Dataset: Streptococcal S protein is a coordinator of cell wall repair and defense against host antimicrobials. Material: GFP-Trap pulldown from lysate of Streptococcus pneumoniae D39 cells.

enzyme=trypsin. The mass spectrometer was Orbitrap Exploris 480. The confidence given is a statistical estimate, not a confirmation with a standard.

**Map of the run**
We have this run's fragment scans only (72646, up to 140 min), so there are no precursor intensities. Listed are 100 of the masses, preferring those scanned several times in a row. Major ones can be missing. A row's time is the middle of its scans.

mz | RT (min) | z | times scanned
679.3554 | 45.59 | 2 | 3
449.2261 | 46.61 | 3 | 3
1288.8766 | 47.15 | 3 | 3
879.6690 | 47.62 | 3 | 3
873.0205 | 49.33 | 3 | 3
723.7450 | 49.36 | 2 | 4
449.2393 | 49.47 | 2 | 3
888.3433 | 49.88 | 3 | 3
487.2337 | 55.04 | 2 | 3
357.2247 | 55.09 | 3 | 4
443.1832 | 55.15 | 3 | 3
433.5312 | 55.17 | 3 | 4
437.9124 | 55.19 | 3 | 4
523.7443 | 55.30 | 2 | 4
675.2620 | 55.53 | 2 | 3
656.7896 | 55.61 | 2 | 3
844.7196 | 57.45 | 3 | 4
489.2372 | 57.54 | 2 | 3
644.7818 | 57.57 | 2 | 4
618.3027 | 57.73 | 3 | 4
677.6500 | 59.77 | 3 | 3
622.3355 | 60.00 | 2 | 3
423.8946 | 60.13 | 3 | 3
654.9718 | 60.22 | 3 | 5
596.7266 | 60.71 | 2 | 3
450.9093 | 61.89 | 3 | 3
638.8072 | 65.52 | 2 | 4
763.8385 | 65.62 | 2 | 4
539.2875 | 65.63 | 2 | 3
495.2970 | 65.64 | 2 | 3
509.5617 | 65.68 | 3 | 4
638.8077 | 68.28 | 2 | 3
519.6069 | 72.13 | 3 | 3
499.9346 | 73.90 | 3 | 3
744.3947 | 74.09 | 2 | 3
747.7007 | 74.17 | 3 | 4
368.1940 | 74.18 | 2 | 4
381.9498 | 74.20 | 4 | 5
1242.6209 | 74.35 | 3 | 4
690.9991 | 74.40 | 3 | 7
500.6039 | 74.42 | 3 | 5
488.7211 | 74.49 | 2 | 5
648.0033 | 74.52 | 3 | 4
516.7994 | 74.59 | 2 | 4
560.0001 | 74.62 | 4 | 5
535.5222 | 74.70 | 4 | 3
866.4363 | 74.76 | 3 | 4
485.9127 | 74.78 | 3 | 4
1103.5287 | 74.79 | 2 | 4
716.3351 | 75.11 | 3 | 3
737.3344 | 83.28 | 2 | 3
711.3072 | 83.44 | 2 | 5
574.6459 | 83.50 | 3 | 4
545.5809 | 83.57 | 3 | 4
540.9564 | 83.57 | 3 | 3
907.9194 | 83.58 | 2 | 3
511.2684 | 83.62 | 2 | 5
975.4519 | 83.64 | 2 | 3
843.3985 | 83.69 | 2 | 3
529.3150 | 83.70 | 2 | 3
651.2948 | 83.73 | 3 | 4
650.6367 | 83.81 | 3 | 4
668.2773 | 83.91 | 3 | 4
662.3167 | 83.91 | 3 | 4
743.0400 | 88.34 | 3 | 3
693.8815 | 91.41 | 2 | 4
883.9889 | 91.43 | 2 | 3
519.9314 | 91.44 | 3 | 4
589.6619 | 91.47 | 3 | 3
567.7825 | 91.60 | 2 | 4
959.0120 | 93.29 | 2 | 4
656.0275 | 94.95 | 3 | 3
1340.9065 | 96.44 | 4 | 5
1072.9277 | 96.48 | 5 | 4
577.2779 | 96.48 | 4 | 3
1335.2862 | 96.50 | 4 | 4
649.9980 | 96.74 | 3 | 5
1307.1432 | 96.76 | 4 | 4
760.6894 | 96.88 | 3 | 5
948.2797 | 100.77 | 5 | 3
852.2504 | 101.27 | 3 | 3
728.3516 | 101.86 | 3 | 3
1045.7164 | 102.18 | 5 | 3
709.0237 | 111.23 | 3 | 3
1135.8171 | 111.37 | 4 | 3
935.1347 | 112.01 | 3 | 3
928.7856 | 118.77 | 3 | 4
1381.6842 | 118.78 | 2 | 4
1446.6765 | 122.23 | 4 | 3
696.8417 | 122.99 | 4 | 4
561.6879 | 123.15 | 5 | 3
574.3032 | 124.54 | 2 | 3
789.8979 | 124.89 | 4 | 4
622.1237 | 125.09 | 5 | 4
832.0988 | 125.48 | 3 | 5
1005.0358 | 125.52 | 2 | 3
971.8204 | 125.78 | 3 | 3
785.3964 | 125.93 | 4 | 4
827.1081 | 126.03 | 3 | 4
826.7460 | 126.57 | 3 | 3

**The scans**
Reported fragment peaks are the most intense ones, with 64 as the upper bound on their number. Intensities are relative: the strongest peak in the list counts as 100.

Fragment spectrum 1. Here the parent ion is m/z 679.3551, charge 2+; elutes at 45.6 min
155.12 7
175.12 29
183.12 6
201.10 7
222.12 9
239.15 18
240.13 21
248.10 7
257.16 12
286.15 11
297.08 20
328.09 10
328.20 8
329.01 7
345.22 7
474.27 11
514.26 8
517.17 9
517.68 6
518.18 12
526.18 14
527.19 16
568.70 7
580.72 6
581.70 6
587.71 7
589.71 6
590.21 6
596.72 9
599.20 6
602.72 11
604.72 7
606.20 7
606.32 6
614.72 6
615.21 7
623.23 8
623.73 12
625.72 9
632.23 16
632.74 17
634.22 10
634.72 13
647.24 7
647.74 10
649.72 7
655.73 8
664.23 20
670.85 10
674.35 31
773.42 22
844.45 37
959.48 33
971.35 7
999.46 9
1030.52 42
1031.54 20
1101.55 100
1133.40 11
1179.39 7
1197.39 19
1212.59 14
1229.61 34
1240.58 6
Peak annotations: 175.12 y1 +R, 345.22 y3 +AV, 474.27 y4 +E, 674.35 y6 +AE, 773.42 y7 +V, 844.45 y8 +A, 959.48 y9 +D, 1030.52 y10 +A, 1101.55 y11 +A, 1229.61 y12 +Q, 257.16 b2 +KQ, 328.20 b3 +A, 514.26 b5 +AD, 1212.59 y12-NH3, 239.15 b2-H2O, 240.13 b2-NH3, 670.85 prec-NH3++
Suggested sequence: KQAADAVAEEAVR
Estimated confidence: 0.99

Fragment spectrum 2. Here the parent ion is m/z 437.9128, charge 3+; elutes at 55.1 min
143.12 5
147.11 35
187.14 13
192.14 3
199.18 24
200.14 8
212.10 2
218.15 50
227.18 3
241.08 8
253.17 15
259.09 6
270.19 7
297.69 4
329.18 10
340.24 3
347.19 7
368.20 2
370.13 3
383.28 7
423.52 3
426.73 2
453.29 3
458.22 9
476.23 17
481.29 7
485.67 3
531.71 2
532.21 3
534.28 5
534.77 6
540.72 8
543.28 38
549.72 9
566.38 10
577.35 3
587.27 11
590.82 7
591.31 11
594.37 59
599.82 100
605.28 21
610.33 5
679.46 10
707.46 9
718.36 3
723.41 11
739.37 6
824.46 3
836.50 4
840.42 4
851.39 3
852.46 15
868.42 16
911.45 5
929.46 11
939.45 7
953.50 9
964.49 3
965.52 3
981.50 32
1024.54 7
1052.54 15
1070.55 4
Peak annotations: 147.11 y1 +K, 218.15 y2 +A, 347.19 y3 +E, 476.23 y4 +E, 605.28 y5 +E, 718.36 y6 +I, 929.46 y8 +PN, 543.28 y9++ +R, 599.82 y10++ +I, 227.18 b2 +II, 383.28 b3 +R, 192.14 b3++, 594.37 b5 +PN, 297.69 b5++, 707.46 b6 +I, 836.50 b7 +E, 200.14 y2-H2O, 329.18 y3-H2O, 458.22 y4-H2O, 587.27 y5-H2O, 911.45 y8-H2O, 534.28 y9-H2O++, 534.77 y9-NH3++, 590.82 y10-H2O++, 591.31 y10-NH3++, 577.35 b5-NH3, 199.18 a2, 566.38 a5, 679.46 a6, 212.10 int PN, 241.08 int EE-H2O, 259.09 int EE, 270.19 int IR, 368.20 int RPN, 481.29 int IRPN
Suggested sequence: IIRPNIEEEAK
Estimated confidence: 0.99

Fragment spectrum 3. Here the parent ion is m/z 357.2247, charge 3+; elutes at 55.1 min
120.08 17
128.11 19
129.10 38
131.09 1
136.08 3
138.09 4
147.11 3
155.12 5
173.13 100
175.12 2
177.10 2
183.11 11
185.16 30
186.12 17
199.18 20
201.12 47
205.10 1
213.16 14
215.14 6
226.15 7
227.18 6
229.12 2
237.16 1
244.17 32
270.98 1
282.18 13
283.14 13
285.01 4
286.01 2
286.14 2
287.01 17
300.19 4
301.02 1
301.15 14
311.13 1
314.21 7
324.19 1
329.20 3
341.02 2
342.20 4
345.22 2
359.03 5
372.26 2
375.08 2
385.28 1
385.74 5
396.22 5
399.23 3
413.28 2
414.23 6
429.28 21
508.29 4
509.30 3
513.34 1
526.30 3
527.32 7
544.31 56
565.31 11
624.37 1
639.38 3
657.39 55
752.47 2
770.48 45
Peak annotations: 147.11 y1 +K, 244.17 y2 +P, 372.26 y3 +K, 429.28 y4 +G, 215.14 y4++, 544.31 y5 +D, 657.39 y6 +I, 329.20 y6++, 770.48 y7 +L, 385.74 y7++, 201.12 b2 +VT, 300.19 b3 +V, 413.28 b4 +L, 129.10 y1-H2O, 226.15 y2-H2O, 526.30 y5-H2O, 639.38 y6-H2O, 752.47 y7-H2O, 183.11 b2-H2O, 282.18 b3-H2O, 173.13 a2, 385.28 a4, 185.16 int VL-CO, 186.12 int GK, 199.18 int LI-CO, 213.16 int VL, 227.18 int LI, 229.12 int ID, 286.14 int IDG, 301.15 int DGK, 314.21 int TVL, 342.20 int LID, 414.23 int IDGK
Suggested sequence: VTVLIDGKPK
Estimated confidence: 0.99

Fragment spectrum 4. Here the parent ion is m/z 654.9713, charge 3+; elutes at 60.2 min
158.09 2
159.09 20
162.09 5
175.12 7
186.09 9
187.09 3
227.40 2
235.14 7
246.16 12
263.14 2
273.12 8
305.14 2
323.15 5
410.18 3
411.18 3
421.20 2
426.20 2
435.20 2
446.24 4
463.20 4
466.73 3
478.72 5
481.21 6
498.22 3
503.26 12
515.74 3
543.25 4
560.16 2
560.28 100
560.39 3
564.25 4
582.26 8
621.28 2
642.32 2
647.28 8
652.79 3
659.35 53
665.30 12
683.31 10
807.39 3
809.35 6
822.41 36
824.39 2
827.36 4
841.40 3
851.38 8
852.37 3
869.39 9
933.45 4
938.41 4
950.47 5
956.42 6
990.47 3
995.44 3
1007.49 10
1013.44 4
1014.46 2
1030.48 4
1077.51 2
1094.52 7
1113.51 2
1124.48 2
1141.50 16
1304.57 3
Peak annotations: 175.12 y1 +R, 246.16 y2 +A, 446.24 y4 +AE, 503.26 y5 +G, 560.28 y6 +G, 659.35 y7 +V, 822.41 y8 +Y, 950.47 y9 +Q, 1007.49 y10 +G, 1094.52 y11 +S, 186.09 b2 +NA, 323.15 b3 +H, 410.18 b4 +S, 481.21 b5 +A, 582.26 b6 +T, 683.31 b7 +T, 869.39 b8 +W, 435.20 b8++, 956.42 b9 +S, 478.72 b9++, 1013.44 b10 +G, 1141.50 b11 +Q, 1304.57 b12 +Y, 652.79 b12++, 543.25 y6-NH3, 642.32 y7-NH3, 933.45 y9-NH3, 466.73 y9-H2O++, 990.47 y10-NH3, 305.14 b3-H2O, 463.20 b5-H2O, 564.25 b6-H2O, 665.30 b7-H2O, 851.38 b8-H2O, 852.37 b8-NH3, 426.20 b8-H2O++, 938.41 b9-H2O, 995.44 b10-H2O, 498.22 b10-H2O++, 1124.48 b11-NH3, 158.09 a2, 841.40 a8, 1113.51 a11, 235.14 int YV-CO, 263.14 int YV, 273.12 int SGQ, 159.09 immonium W
Suggested sequence: NAHSATTWSGQYVGGAEAR
Estimated confidence: 0.99

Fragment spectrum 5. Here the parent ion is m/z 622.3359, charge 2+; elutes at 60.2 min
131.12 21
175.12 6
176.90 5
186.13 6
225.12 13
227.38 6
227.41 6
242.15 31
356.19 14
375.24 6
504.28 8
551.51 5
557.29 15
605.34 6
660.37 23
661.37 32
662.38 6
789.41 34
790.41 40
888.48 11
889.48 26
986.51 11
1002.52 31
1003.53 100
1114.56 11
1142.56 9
Peak annotations: 175.12 y1 +R, 375.24 y3 +VT, 504.28 y4 +E, 660.37 y6 +GV, 789.41 y7 +E, 888.48 y8 +V, 1002.52 y9 +N, 242.15 b2 +IQ, 356.19 b3 +N, 225.12 b2-NH3
Suggested sequence: IQNVEGVEVTR
Estimated confidence: 0.99

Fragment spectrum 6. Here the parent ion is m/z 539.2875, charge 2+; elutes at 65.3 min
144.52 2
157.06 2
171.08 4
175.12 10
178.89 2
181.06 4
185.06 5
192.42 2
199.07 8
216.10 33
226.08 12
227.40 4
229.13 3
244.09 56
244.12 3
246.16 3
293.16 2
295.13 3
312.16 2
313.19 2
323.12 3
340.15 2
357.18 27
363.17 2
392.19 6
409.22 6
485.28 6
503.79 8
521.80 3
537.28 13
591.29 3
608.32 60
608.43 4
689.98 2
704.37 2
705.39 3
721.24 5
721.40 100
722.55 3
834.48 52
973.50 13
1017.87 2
Peak annotations: 175.12 y1 +R, 246.16 y2 +A, 409.22 y3 +Y, 537.28 y4 +Q, 608.32 y5 +A, 721.40 y6 +I, 834.48 y7 +I, 244.09 b2 +NE, 357.18 b3 +I, 229.13 y2-NH3, 392.19 y3-NH3, 591.29 y5-NH3, 704.37 y6-NH3, 226.08 b2-H2O, 216.10 a2
Suggested sequence: NEIIAQYAR
Estimated confidence: 0.99

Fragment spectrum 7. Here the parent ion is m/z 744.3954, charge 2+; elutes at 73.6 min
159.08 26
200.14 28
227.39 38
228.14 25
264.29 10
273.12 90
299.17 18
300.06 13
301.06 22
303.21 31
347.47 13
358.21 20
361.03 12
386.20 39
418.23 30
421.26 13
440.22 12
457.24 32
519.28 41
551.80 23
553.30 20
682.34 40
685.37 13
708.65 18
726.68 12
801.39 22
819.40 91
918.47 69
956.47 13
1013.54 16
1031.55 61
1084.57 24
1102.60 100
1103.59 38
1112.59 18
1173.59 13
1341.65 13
Peak annotations: 303.21 y3 +GVK, 418.23 y4 +D, 519.28 y5 +T, 682.34 y6 +Y, 819.40 y7 +H, 918.47 y8 +V, 1031.55 y9 +L, 1102.60 y10 +A, 551.80 y10++, 159.08 b2 +SA, 273.12 b3 +N, 386.20 b4 +I, 457.24 b5 +A, 801.39 y7-H2O, 1013.54 y9-H2O, 1084.57 y10-H2O, 440.22 b5-NH3, 553.30 b6-NH3, 358.21 a4, 200.14 int NI-CO, 228.14 int NI, 299.17 int ANI, 421.26 int ALVH
Suggested sequence: SANIALVHYTDGVK
Estimated confidence: 0.99

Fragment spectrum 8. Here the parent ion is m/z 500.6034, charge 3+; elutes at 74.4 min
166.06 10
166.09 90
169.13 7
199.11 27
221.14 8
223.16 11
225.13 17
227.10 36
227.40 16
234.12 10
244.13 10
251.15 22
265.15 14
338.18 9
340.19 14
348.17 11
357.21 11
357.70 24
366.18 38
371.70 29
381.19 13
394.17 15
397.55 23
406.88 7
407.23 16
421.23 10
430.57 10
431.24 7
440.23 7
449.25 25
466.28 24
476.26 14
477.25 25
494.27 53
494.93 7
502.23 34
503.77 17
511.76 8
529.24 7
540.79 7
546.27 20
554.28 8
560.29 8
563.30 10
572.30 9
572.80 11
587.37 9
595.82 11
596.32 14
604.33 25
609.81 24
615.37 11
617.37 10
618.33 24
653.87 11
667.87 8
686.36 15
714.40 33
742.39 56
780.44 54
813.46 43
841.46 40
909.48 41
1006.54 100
Peak annotations: 166.09 y1 +F, 265.15 y2 +V, 780.44 y6, 909.48 y7 +E, 1006.54 y8 +P, 503.77 y8++, 572.30 y9++ +H, 686.36 y11++ +DI, 244.13 b2 +KD, 357.21 b3 +I, 494.27 b4 +H, 618.33 b10++, 667.87 b11++ +V, 563.30 y9-H2O++, 227.10 b2-NH3, 340.19 b3-NH3, 476.26 b4-H2O, 477.25 b4-NH3, 511.76 b8-NH3++, 609.81 b10-NH3++, 466.28 a4, 494.93 prec-NH3+++, 223.16 int IH-CO, 251.15 int IH, 366.18 int DIH, 546.27 int PEYR, 742.39 int PEYRPV, 572.80 y9++ iso1
Suggested sequence: KDIHPEYRPVVF
Estimated confidence: 0.99

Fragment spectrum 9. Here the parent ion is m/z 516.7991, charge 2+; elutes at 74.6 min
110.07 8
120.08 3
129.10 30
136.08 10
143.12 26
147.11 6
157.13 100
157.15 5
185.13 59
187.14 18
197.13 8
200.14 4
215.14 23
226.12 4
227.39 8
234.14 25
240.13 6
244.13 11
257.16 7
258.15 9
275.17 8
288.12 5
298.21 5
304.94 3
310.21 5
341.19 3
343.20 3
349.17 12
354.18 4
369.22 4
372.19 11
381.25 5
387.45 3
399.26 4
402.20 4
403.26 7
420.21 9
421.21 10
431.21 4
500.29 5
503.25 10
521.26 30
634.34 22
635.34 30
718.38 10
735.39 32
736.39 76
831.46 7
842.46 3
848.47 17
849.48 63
Peak annotations: 147.11 y1 +K, 234.14 y2 +S, 349.17 y3 +D, 420.21 y4 +A, 521.26 y5 +T, 634.34 y6 +L, 735.39 y7 +T, 848.47 y8 +I, 185.13 b2 +AI, 298.21 b3 +I, 399.26 b4 +T, 129.10 y1-H2O, 381.25 b4-H2O, 157.13 a2, 187.14 int IT-CO, 197.13 int IT-H2O, 215.14 int IT, 288.12 int TAD
Suggested sequence: AIITLTADSK
Estimated confidence: 0.99

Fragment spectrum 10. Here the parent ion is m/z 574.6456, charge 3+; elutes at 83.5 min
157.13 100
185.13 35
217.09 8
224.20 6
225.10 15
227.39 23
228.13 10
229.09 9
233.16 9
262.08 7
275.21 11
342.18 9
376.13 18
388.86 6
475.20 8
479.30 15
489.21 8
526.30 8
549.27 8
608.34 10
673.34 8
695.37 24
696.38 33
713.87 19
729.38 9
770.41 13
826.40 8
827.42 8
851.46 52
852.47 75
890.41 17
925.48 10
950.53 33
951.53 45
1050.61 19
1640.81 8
Peak annotations: 275.21 y2 +KK, 479.30 y4 +GF, 608.34 y5 +E, 695.37 y6 +S, 851.46 y8 +GV, 950.53 y9 +V, 185.13 b2 +AL, 526.30 b5 +LNN, 673.34 b6 +M(ox), 157.13 a2, 228.13 int LN, 229.09 int NN, 262.08 int NM(ox), 342.18 int LNN, 376.13 int NNM(ox), 489.21 int LNNM(ox)
Suggested sequence: ALLNNM(ox)VVGVSEGFKK
Estimated confidence: 0.99

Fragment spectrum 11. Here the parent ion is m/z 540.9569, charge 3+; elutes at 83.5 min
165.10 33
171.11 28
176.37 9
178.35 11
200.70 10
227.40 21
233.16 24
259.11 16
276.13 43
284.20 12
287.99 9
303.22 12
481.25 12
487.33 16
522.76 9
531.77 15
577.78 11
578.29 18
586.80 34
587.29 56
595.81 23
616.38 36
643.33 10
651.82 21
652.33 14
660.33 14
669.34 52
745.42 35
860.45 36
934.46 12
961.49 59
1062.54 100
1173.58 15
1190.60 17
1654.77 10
Peak annotations: 303.22 y2 +RK, 487.33 y4 +AL, 616.38 y5 +E, 745.42 y6 +E, 860.45 y7 +D, 961.49 y8 +T, 481.25 y8++, 1062.54 y9 +T, 531.77 y9++, 1190.60 y10 +Q, 595.81 y10++, 669.34 y11++ +F, 171.11 b2 +GL, 284.20 b3 +I, 1173.58 y10-NH3, 586.80 y10-H2O++, 587.29 y10-NH3++, 660.33 y11-H2O++, 276.13 int FQ
Suggested sequence: GLIFQTTDEEALRK
Estimated confidence: 0.99

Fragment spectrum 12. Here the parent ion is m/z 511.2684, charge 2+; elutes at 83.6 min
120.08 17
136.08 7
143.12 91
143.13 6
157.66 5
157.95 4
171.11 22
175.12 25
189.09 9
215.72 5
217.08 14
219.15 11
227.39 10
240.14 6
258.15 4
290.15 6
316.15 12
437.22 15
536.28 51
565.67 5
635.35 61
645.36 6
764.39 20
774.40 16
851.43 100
Peak annotations: 175.12 y1 +R, 290.15 y2 +D, 437.22 y3 +F, 536.28 y4 +V, 635.35 y5 +V, 764.39 y6 +E, 851.43 y7 +S, 171.11 b2 +GI, 258.15 b3 +S, 240.14 b3-H2O, 143.12 a2, 189.09 int SE-CO, 217.08 int SE, 316.15 int SEV, 120.08 immonium F
Suggested sequence: GISEVVFDR
Estimated confidence: 0.99

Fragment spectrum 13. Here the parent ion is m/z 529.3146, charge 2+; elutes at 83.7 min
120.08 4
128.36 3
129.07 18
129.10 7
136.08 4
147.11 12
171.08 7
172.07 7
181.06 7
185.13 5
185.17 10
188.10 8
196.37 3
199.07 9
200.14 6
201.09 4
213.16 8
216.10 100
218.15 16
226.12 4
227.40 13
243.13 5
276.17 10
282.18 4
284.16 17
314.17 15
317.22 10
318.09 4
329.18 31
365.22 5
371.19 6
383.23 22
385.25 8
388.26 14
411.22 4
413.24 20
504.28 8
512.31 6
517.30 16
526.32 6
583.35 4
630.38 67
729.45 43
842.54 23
Peak annotations: 147.11 y1 +K, 218.15 y2 +A, 317.22 y3 +V, 388.26 y4 +A, 517.30 y5 +E, 630.38 y6 +I, 729.45 y7 +V, 842.54 y8 +L, 216.10 b2 +TN, 329.18 b3 +L, 129.10 y1-H2O, 200.14 y2-H2O, 199.07 b2-NH3, 188.10 a2, 185.17 int LV-CO, 201.09 int EA, 213.16 int LV, 243.13 int IE, 314.17 int IEA, 371.19 int EAVA, 413.24 int VIEA
Suggested sequence: TNLVIEAVAK
Estimated confidence: 0.99

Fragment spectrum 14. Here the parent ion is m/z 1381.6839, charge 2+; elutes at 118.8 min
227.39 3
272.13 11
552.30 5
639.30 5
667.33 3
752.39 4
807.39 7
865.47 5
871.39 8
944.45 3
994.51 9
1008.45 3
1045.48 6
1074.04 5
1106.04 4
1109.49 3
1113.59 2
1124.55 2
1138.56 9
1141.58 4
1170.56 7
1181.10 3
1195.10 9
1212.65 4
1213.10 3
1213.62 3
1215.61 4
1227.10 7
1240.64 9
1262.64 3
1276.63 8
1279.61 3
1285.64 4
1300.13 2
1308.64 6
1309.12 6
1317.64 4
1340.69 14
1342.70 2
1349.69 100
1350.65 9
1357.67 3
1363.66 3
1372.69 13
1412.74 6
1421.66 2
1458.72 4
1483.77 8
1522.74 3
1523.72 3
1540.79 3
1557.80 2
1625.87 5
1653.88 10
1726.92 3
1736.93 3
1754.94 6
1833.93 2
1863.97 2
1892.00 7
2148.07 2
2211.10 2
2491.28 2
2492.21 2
Peak annotations: 552.30 y4, 667.33 y5 +D, 871.39 y7 +GM(ox), 1008.45 y8 +H, 1109.49 y9 +T, 1279.61 y11 +GI, 1350.65 y12 +A, 1421.66 y13 +A, 1522.74 y14 +T, 2491.28 y22, 272.13 b2 +RD, 639.30 b5 +HMV, 752.39 b6 +L, 865.47 b7 +L, 994.51 b8 +E, 1141.58 b9 +F, 1240.64 b10 +V, 1412.74 b12 +TA, 1483.77 b13 +A, 1540.79 b14 +G, 1653.88 b15 +I, 1754.94 b16 +T, 1892.00 b17 +H, 2211.10 b20 +GM(ox)D, 1106.04 b20++, 1170.56 b21++ +E, 1227.10 b22++ +L, 1308.64 b23++ +Y, 807.39 y7-CH4SO, 944.45 y8-CH4SO, 1215.61 y11-CH4SO, 1357.67 y13-CH4SO, 1458.72 y14-CH4SO, 1557.80 y15-CH4SO, 1124.55 b9-NH3, 1736.93 b16-H2O, 1300.13 b23-NH3++, 1113.59 a9, 1212.65 a10, 1349.69 prec-CH4SO++, 1372.69 prec-H2O++
Suggested sequence: RDHMVLLEFVTAAGITHGM(ox)DELYK
Estimated confidence: 0.99

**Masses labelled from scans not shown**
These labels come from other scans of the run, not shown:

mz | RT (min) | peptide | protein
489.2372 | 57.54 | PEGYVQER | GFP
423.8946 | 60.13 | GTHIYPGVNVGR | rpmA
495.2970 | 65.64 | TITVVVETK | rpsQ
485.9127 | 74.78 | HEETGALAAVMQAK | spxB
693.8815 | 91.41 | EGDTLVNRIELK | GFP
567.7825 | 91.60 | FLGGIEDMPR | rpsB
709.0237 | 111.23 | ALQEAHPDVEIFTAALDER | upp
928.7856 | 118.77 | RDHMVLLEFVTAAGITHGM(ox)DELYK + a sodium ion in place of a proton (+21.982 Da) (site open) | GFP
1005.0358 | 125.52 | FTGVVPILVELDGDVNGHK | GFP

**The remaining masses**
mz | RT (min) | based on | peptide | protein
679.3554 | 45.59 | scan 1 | KQAADAVAEEAVR | rpsB
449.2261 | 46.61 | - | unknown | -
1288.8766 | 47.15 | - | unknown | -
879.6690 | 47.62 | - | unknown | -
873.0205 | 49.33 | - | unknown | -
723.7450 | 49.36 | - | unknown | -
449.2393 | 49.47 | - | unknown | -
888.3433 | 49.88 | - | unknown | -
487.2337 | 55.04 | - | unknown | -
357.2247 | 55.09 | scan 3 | VTVLIDGKPK | rpmB
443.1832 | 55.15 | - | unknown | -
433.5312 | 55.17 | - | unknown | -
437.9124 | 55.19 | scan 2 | IIRPNIEEEAK | rpsF
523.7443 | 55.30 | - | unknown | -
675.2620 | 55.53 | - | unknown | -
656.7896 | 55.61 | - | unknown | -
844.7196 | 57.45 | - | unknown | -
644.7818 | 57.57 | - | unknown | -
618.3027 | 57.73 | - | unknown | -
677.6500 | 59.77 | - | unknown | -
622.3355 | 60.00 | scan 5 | IQNVEGVEVTR | gap
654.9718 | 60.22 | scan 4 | NAHSATTWSGQYVGGAEAR | Streptavidin (P22629) of Streptomyces avidinii, a contaminant
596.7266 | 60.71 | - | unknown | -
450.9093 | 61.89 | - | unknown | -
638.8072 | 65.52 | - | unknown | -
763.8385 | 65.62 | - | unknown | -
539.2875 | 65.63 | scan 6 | NEIIAQYAR | rpsO
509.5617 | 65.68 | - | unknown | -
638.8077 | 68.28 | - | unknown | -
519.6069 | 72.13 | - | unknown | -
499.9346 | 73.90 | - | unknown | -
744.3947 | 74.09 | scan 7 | SANIALVHYTDGVK | rplB
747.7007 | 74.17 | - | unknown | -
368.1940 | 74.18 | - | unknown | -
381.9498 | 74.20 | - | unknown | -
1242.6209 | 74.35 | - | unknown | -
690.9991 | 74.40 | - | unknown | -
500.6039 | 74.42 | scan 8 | KDIHPEYRPVVF | rpmE2
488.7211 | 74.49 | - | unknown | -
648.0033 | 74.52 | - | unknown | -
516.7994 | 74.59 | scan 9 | AIITLTADSK | rplW
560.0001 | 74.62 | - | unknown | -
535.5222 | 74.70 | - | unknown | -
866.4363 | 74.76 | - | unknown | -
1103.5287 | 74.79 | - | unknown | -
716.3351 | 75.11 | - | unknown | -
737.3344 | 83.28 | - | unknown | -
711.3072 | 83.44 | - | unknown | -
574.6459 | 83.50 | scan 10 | ALLNNM(ox)VVGVSEGFKK | rplF
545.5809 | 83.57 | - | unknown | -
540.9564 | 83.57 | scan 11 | GLIFQTTDEEALRK | tyrS
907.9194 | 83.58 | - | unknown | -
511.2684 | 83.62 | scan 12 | GISEVVFDR | rplR
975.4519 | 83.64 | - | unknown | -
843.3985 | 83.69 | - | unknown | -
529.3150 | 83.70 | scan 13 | TNLVIEAVAK | tig
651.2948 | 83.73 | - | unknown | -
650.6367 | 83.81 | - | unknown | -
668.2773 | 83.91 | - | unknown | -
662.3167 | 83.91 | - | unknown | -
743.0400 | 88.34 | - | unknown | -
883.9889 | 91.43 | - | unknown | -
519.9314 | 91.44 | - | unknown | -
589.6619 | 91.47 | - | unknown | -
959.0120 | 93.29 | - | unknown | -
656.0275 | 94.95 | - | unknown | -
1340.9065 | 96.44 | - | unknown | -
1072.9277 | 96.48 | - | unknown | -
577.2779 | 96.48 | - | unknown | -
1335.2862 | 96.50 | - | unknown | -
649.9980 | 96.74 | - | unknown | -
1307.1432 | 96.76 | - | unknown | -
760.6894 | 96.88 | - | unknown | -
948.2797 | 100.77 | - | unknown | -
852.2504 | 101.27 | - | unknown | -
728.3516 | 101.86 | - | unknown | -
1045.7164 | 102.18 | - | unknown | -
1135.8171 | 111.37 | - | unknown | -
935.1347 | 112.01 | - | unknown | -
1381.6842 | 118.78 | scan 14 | RDHMVLLEFVTAAGITHGM(ox)DELYK | GFP
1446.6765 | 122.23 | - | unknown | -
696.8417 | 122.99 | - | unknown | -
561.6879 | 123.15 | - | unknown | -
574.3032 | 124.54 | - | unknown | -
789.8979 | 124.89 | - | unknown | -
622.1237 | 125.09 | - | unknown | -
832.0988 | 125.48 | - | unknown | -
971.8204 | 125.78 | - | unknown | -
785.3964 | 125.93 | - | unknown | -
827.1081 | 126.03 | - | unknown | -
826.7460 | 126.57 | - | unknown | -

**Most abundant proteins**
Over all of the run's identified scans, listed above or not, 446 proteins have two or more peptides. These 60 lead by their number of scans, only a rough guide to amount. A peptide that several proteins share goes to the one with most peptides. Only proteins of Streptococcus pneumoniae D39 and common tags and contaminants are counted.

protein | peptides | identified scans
Green fluorescent protein (GFP, P42212, Aequorea victoria) | 67 | 625
Large ribosomal subunit protein uL2 (rplB, Q04MN3) | 24 | 62
Glyceraldehyde-3-phosphate dehydrogenase (gap, A0A0H2ZNS0) | 25 | 58
Small ribosomal subunit protein uS2 (rpsB, Q04HW3) | 18 | 50
Elongation factor Tu (tuf, Q04N79) | 31 | 46
ATP-dependent 6-phosphofructokinase (pfkA, Q04L24) | 23 | 44
Carbamoyl phosphate synthase large chain (carB, Q04K48) | 33 | 40
Small ribosomal subunit protein bS1 (rpsA, Q8CWR9) | 27 | 39
Small ribosomal subunit protein uS4 (rpsD, Q04MZ3) | 24 | 37
Pyruvate oxidase (spxB, Q54970) | 24 | 36
Large ribosomal subunit protein uL5 (rplE, Q04MM4) | 14 | 36
Trigger factor (tig, Q04M73) | 21 | 35
Keratin, type II cytoskeletal 1 (KRT1, P04264, Homo sapiens), a common contaminant | 26 | 34
Large ribosomal subunit protein uL13 (rplM, A0A0H2ZMT8) | 14 | 30
Enolase (eno, Q04KG2) | 23 | 29
Small ribosomal subunit protein uS3 (rpsC, Q04MN0) | 19 | 28
Uracil phosphoribosyltransferase (upp, Q8DQI3) | 15 | 28
Oligopeptide-binding protein AmiA (amiA, P18791) | 20 | 27
UDP-glucose 6-dehydrogenase (cps2K, Q9ZIH8) | 21 | 26
Cell division protein FtsZ (ftsZ, A0A0H2ZNE0) | 19 | 26
Small ribosomal subunit protein uS13 (rpsM, Q04ML3) | 16 | 25
Large ribosomal subunit protein bL12 (rplL, Q04JZ4) | 16 | 22
PTS system mannose-specific EIIAB component (manL, A0A0H2ZLY8) | 15 | 22
Large ribosomal subunit protein uL22 (rplV, Q04MN1) | 8 | 22
Elongation factor G (fusA, Q04MH7) | 20 | 21
UPF0371 protein SPD_0310 (SPD_0310, Q04MC1) | 19 | 21
Chaperone protein DnaK (dnaK, Q04LY0) | 18 | 21
Membrane lipoprotein TmpC (SPD_0739, A0A0H2ZR79) | 18 | 21
Aldehyde-alcohol dehydrogenase (adhE, A0A0H2ZM56) | 16 | 21
Keratin, type I cytoskeletal 10 (KRT10, P13645, Homo sapiens), a common contaminant | 16 | 21
Small ribosomal subunit protein uS5 (rpsE, Q04ML9) | 14 | 21
Catabolite control protein A (ccpA, A0A0H2ZQ65) | 14 | 21
Translation initiation factor IF-2 (infB, Q04LW0) | 17 | 20
Asparagine--tRNA ligase (asnS, Q04JK7) | 17 | 20
Small ribosomal subunit protein uS8 (rpsH, Q04MM2) | 14 | 20
Large ribosomal subunit protein uL23 (rplW, Q04MN4) | 12 | 20
Small ribosomal subunit protein bS6 (rpsF, Q04JK8) | 11 | 20
Streptavidin (P22629, Streptomyces avidinii), a common contaminant | 8 | 20
Proline--tRNA ligase (proS, Q04MI4) | 18 | 19
Protein translocase subunit SecA (secA, Q04J70) | 17 | 19
CTP synthase (pyrG, Q8DQY0) | 16 | 19
RNA-binding protein KhpB (kphB, A0A0H2ZPS7) | 15 | 19
DEAD-box ATP-dependent RNA helicase CshA (cshA, P0A4D7) | 14 | 19
Large ribosomal subunit protein uL4 (rplD, Q04MN5) | 12 | 19
Large ribosomal subunit protein uL6 (rplF, Q04MM1) | 9 | 19
Small ribosomal subunit protein uS19 (rpsS, Q04MN2) | 7 | 19
Oligopeptide-binding protein AliA (aliA, P35592) | 18 | 18
1,4-beta-N-acetylmuramidase, putative (lytC, A0A0H2ZNC0) | 16 | 18
Keratin, type I cytoskeletal 9 (KRT9, P35527, Homo sapiens), a common contaminant | 14 | 18
Pyruvate kinase (pyk, A0A0H2ZQE0) | 13 | 18
Small ribosomal subunit protein bS16 (rpsP, Q04LD0) | 6 | 18
Keratin, type II cytoskeletal 2 epidermal (KRT2, P35908, Homo sapiens), a common contaminant | 17 | 17
Adenylosuccinate synthetase (purA, Q04N48) | 14 | 17
ATP-dependent Clp protease ATP-binding subunit ClpE (clpE, P35594) | 13 | 17
Bifunctional protein PyrR (pyrR, Q04K45) | 12 | 17
Serine--tRNA ligase (serS, Q04M63) | 11 | 17
Large ribosomal subunit protein uL3 (rplC, Q04MN6) | 8 | 17
Small ribosomal subunit protein uS15 (rpsO, Q04JE2) | 6 | 17
Inosine-5'-monophosphate dehydrogenase (guaB, A0A0H2ZNT2) | 16 | 16
Alanine--tRNA ligase (alaS, Q04JW5) | 15 | 16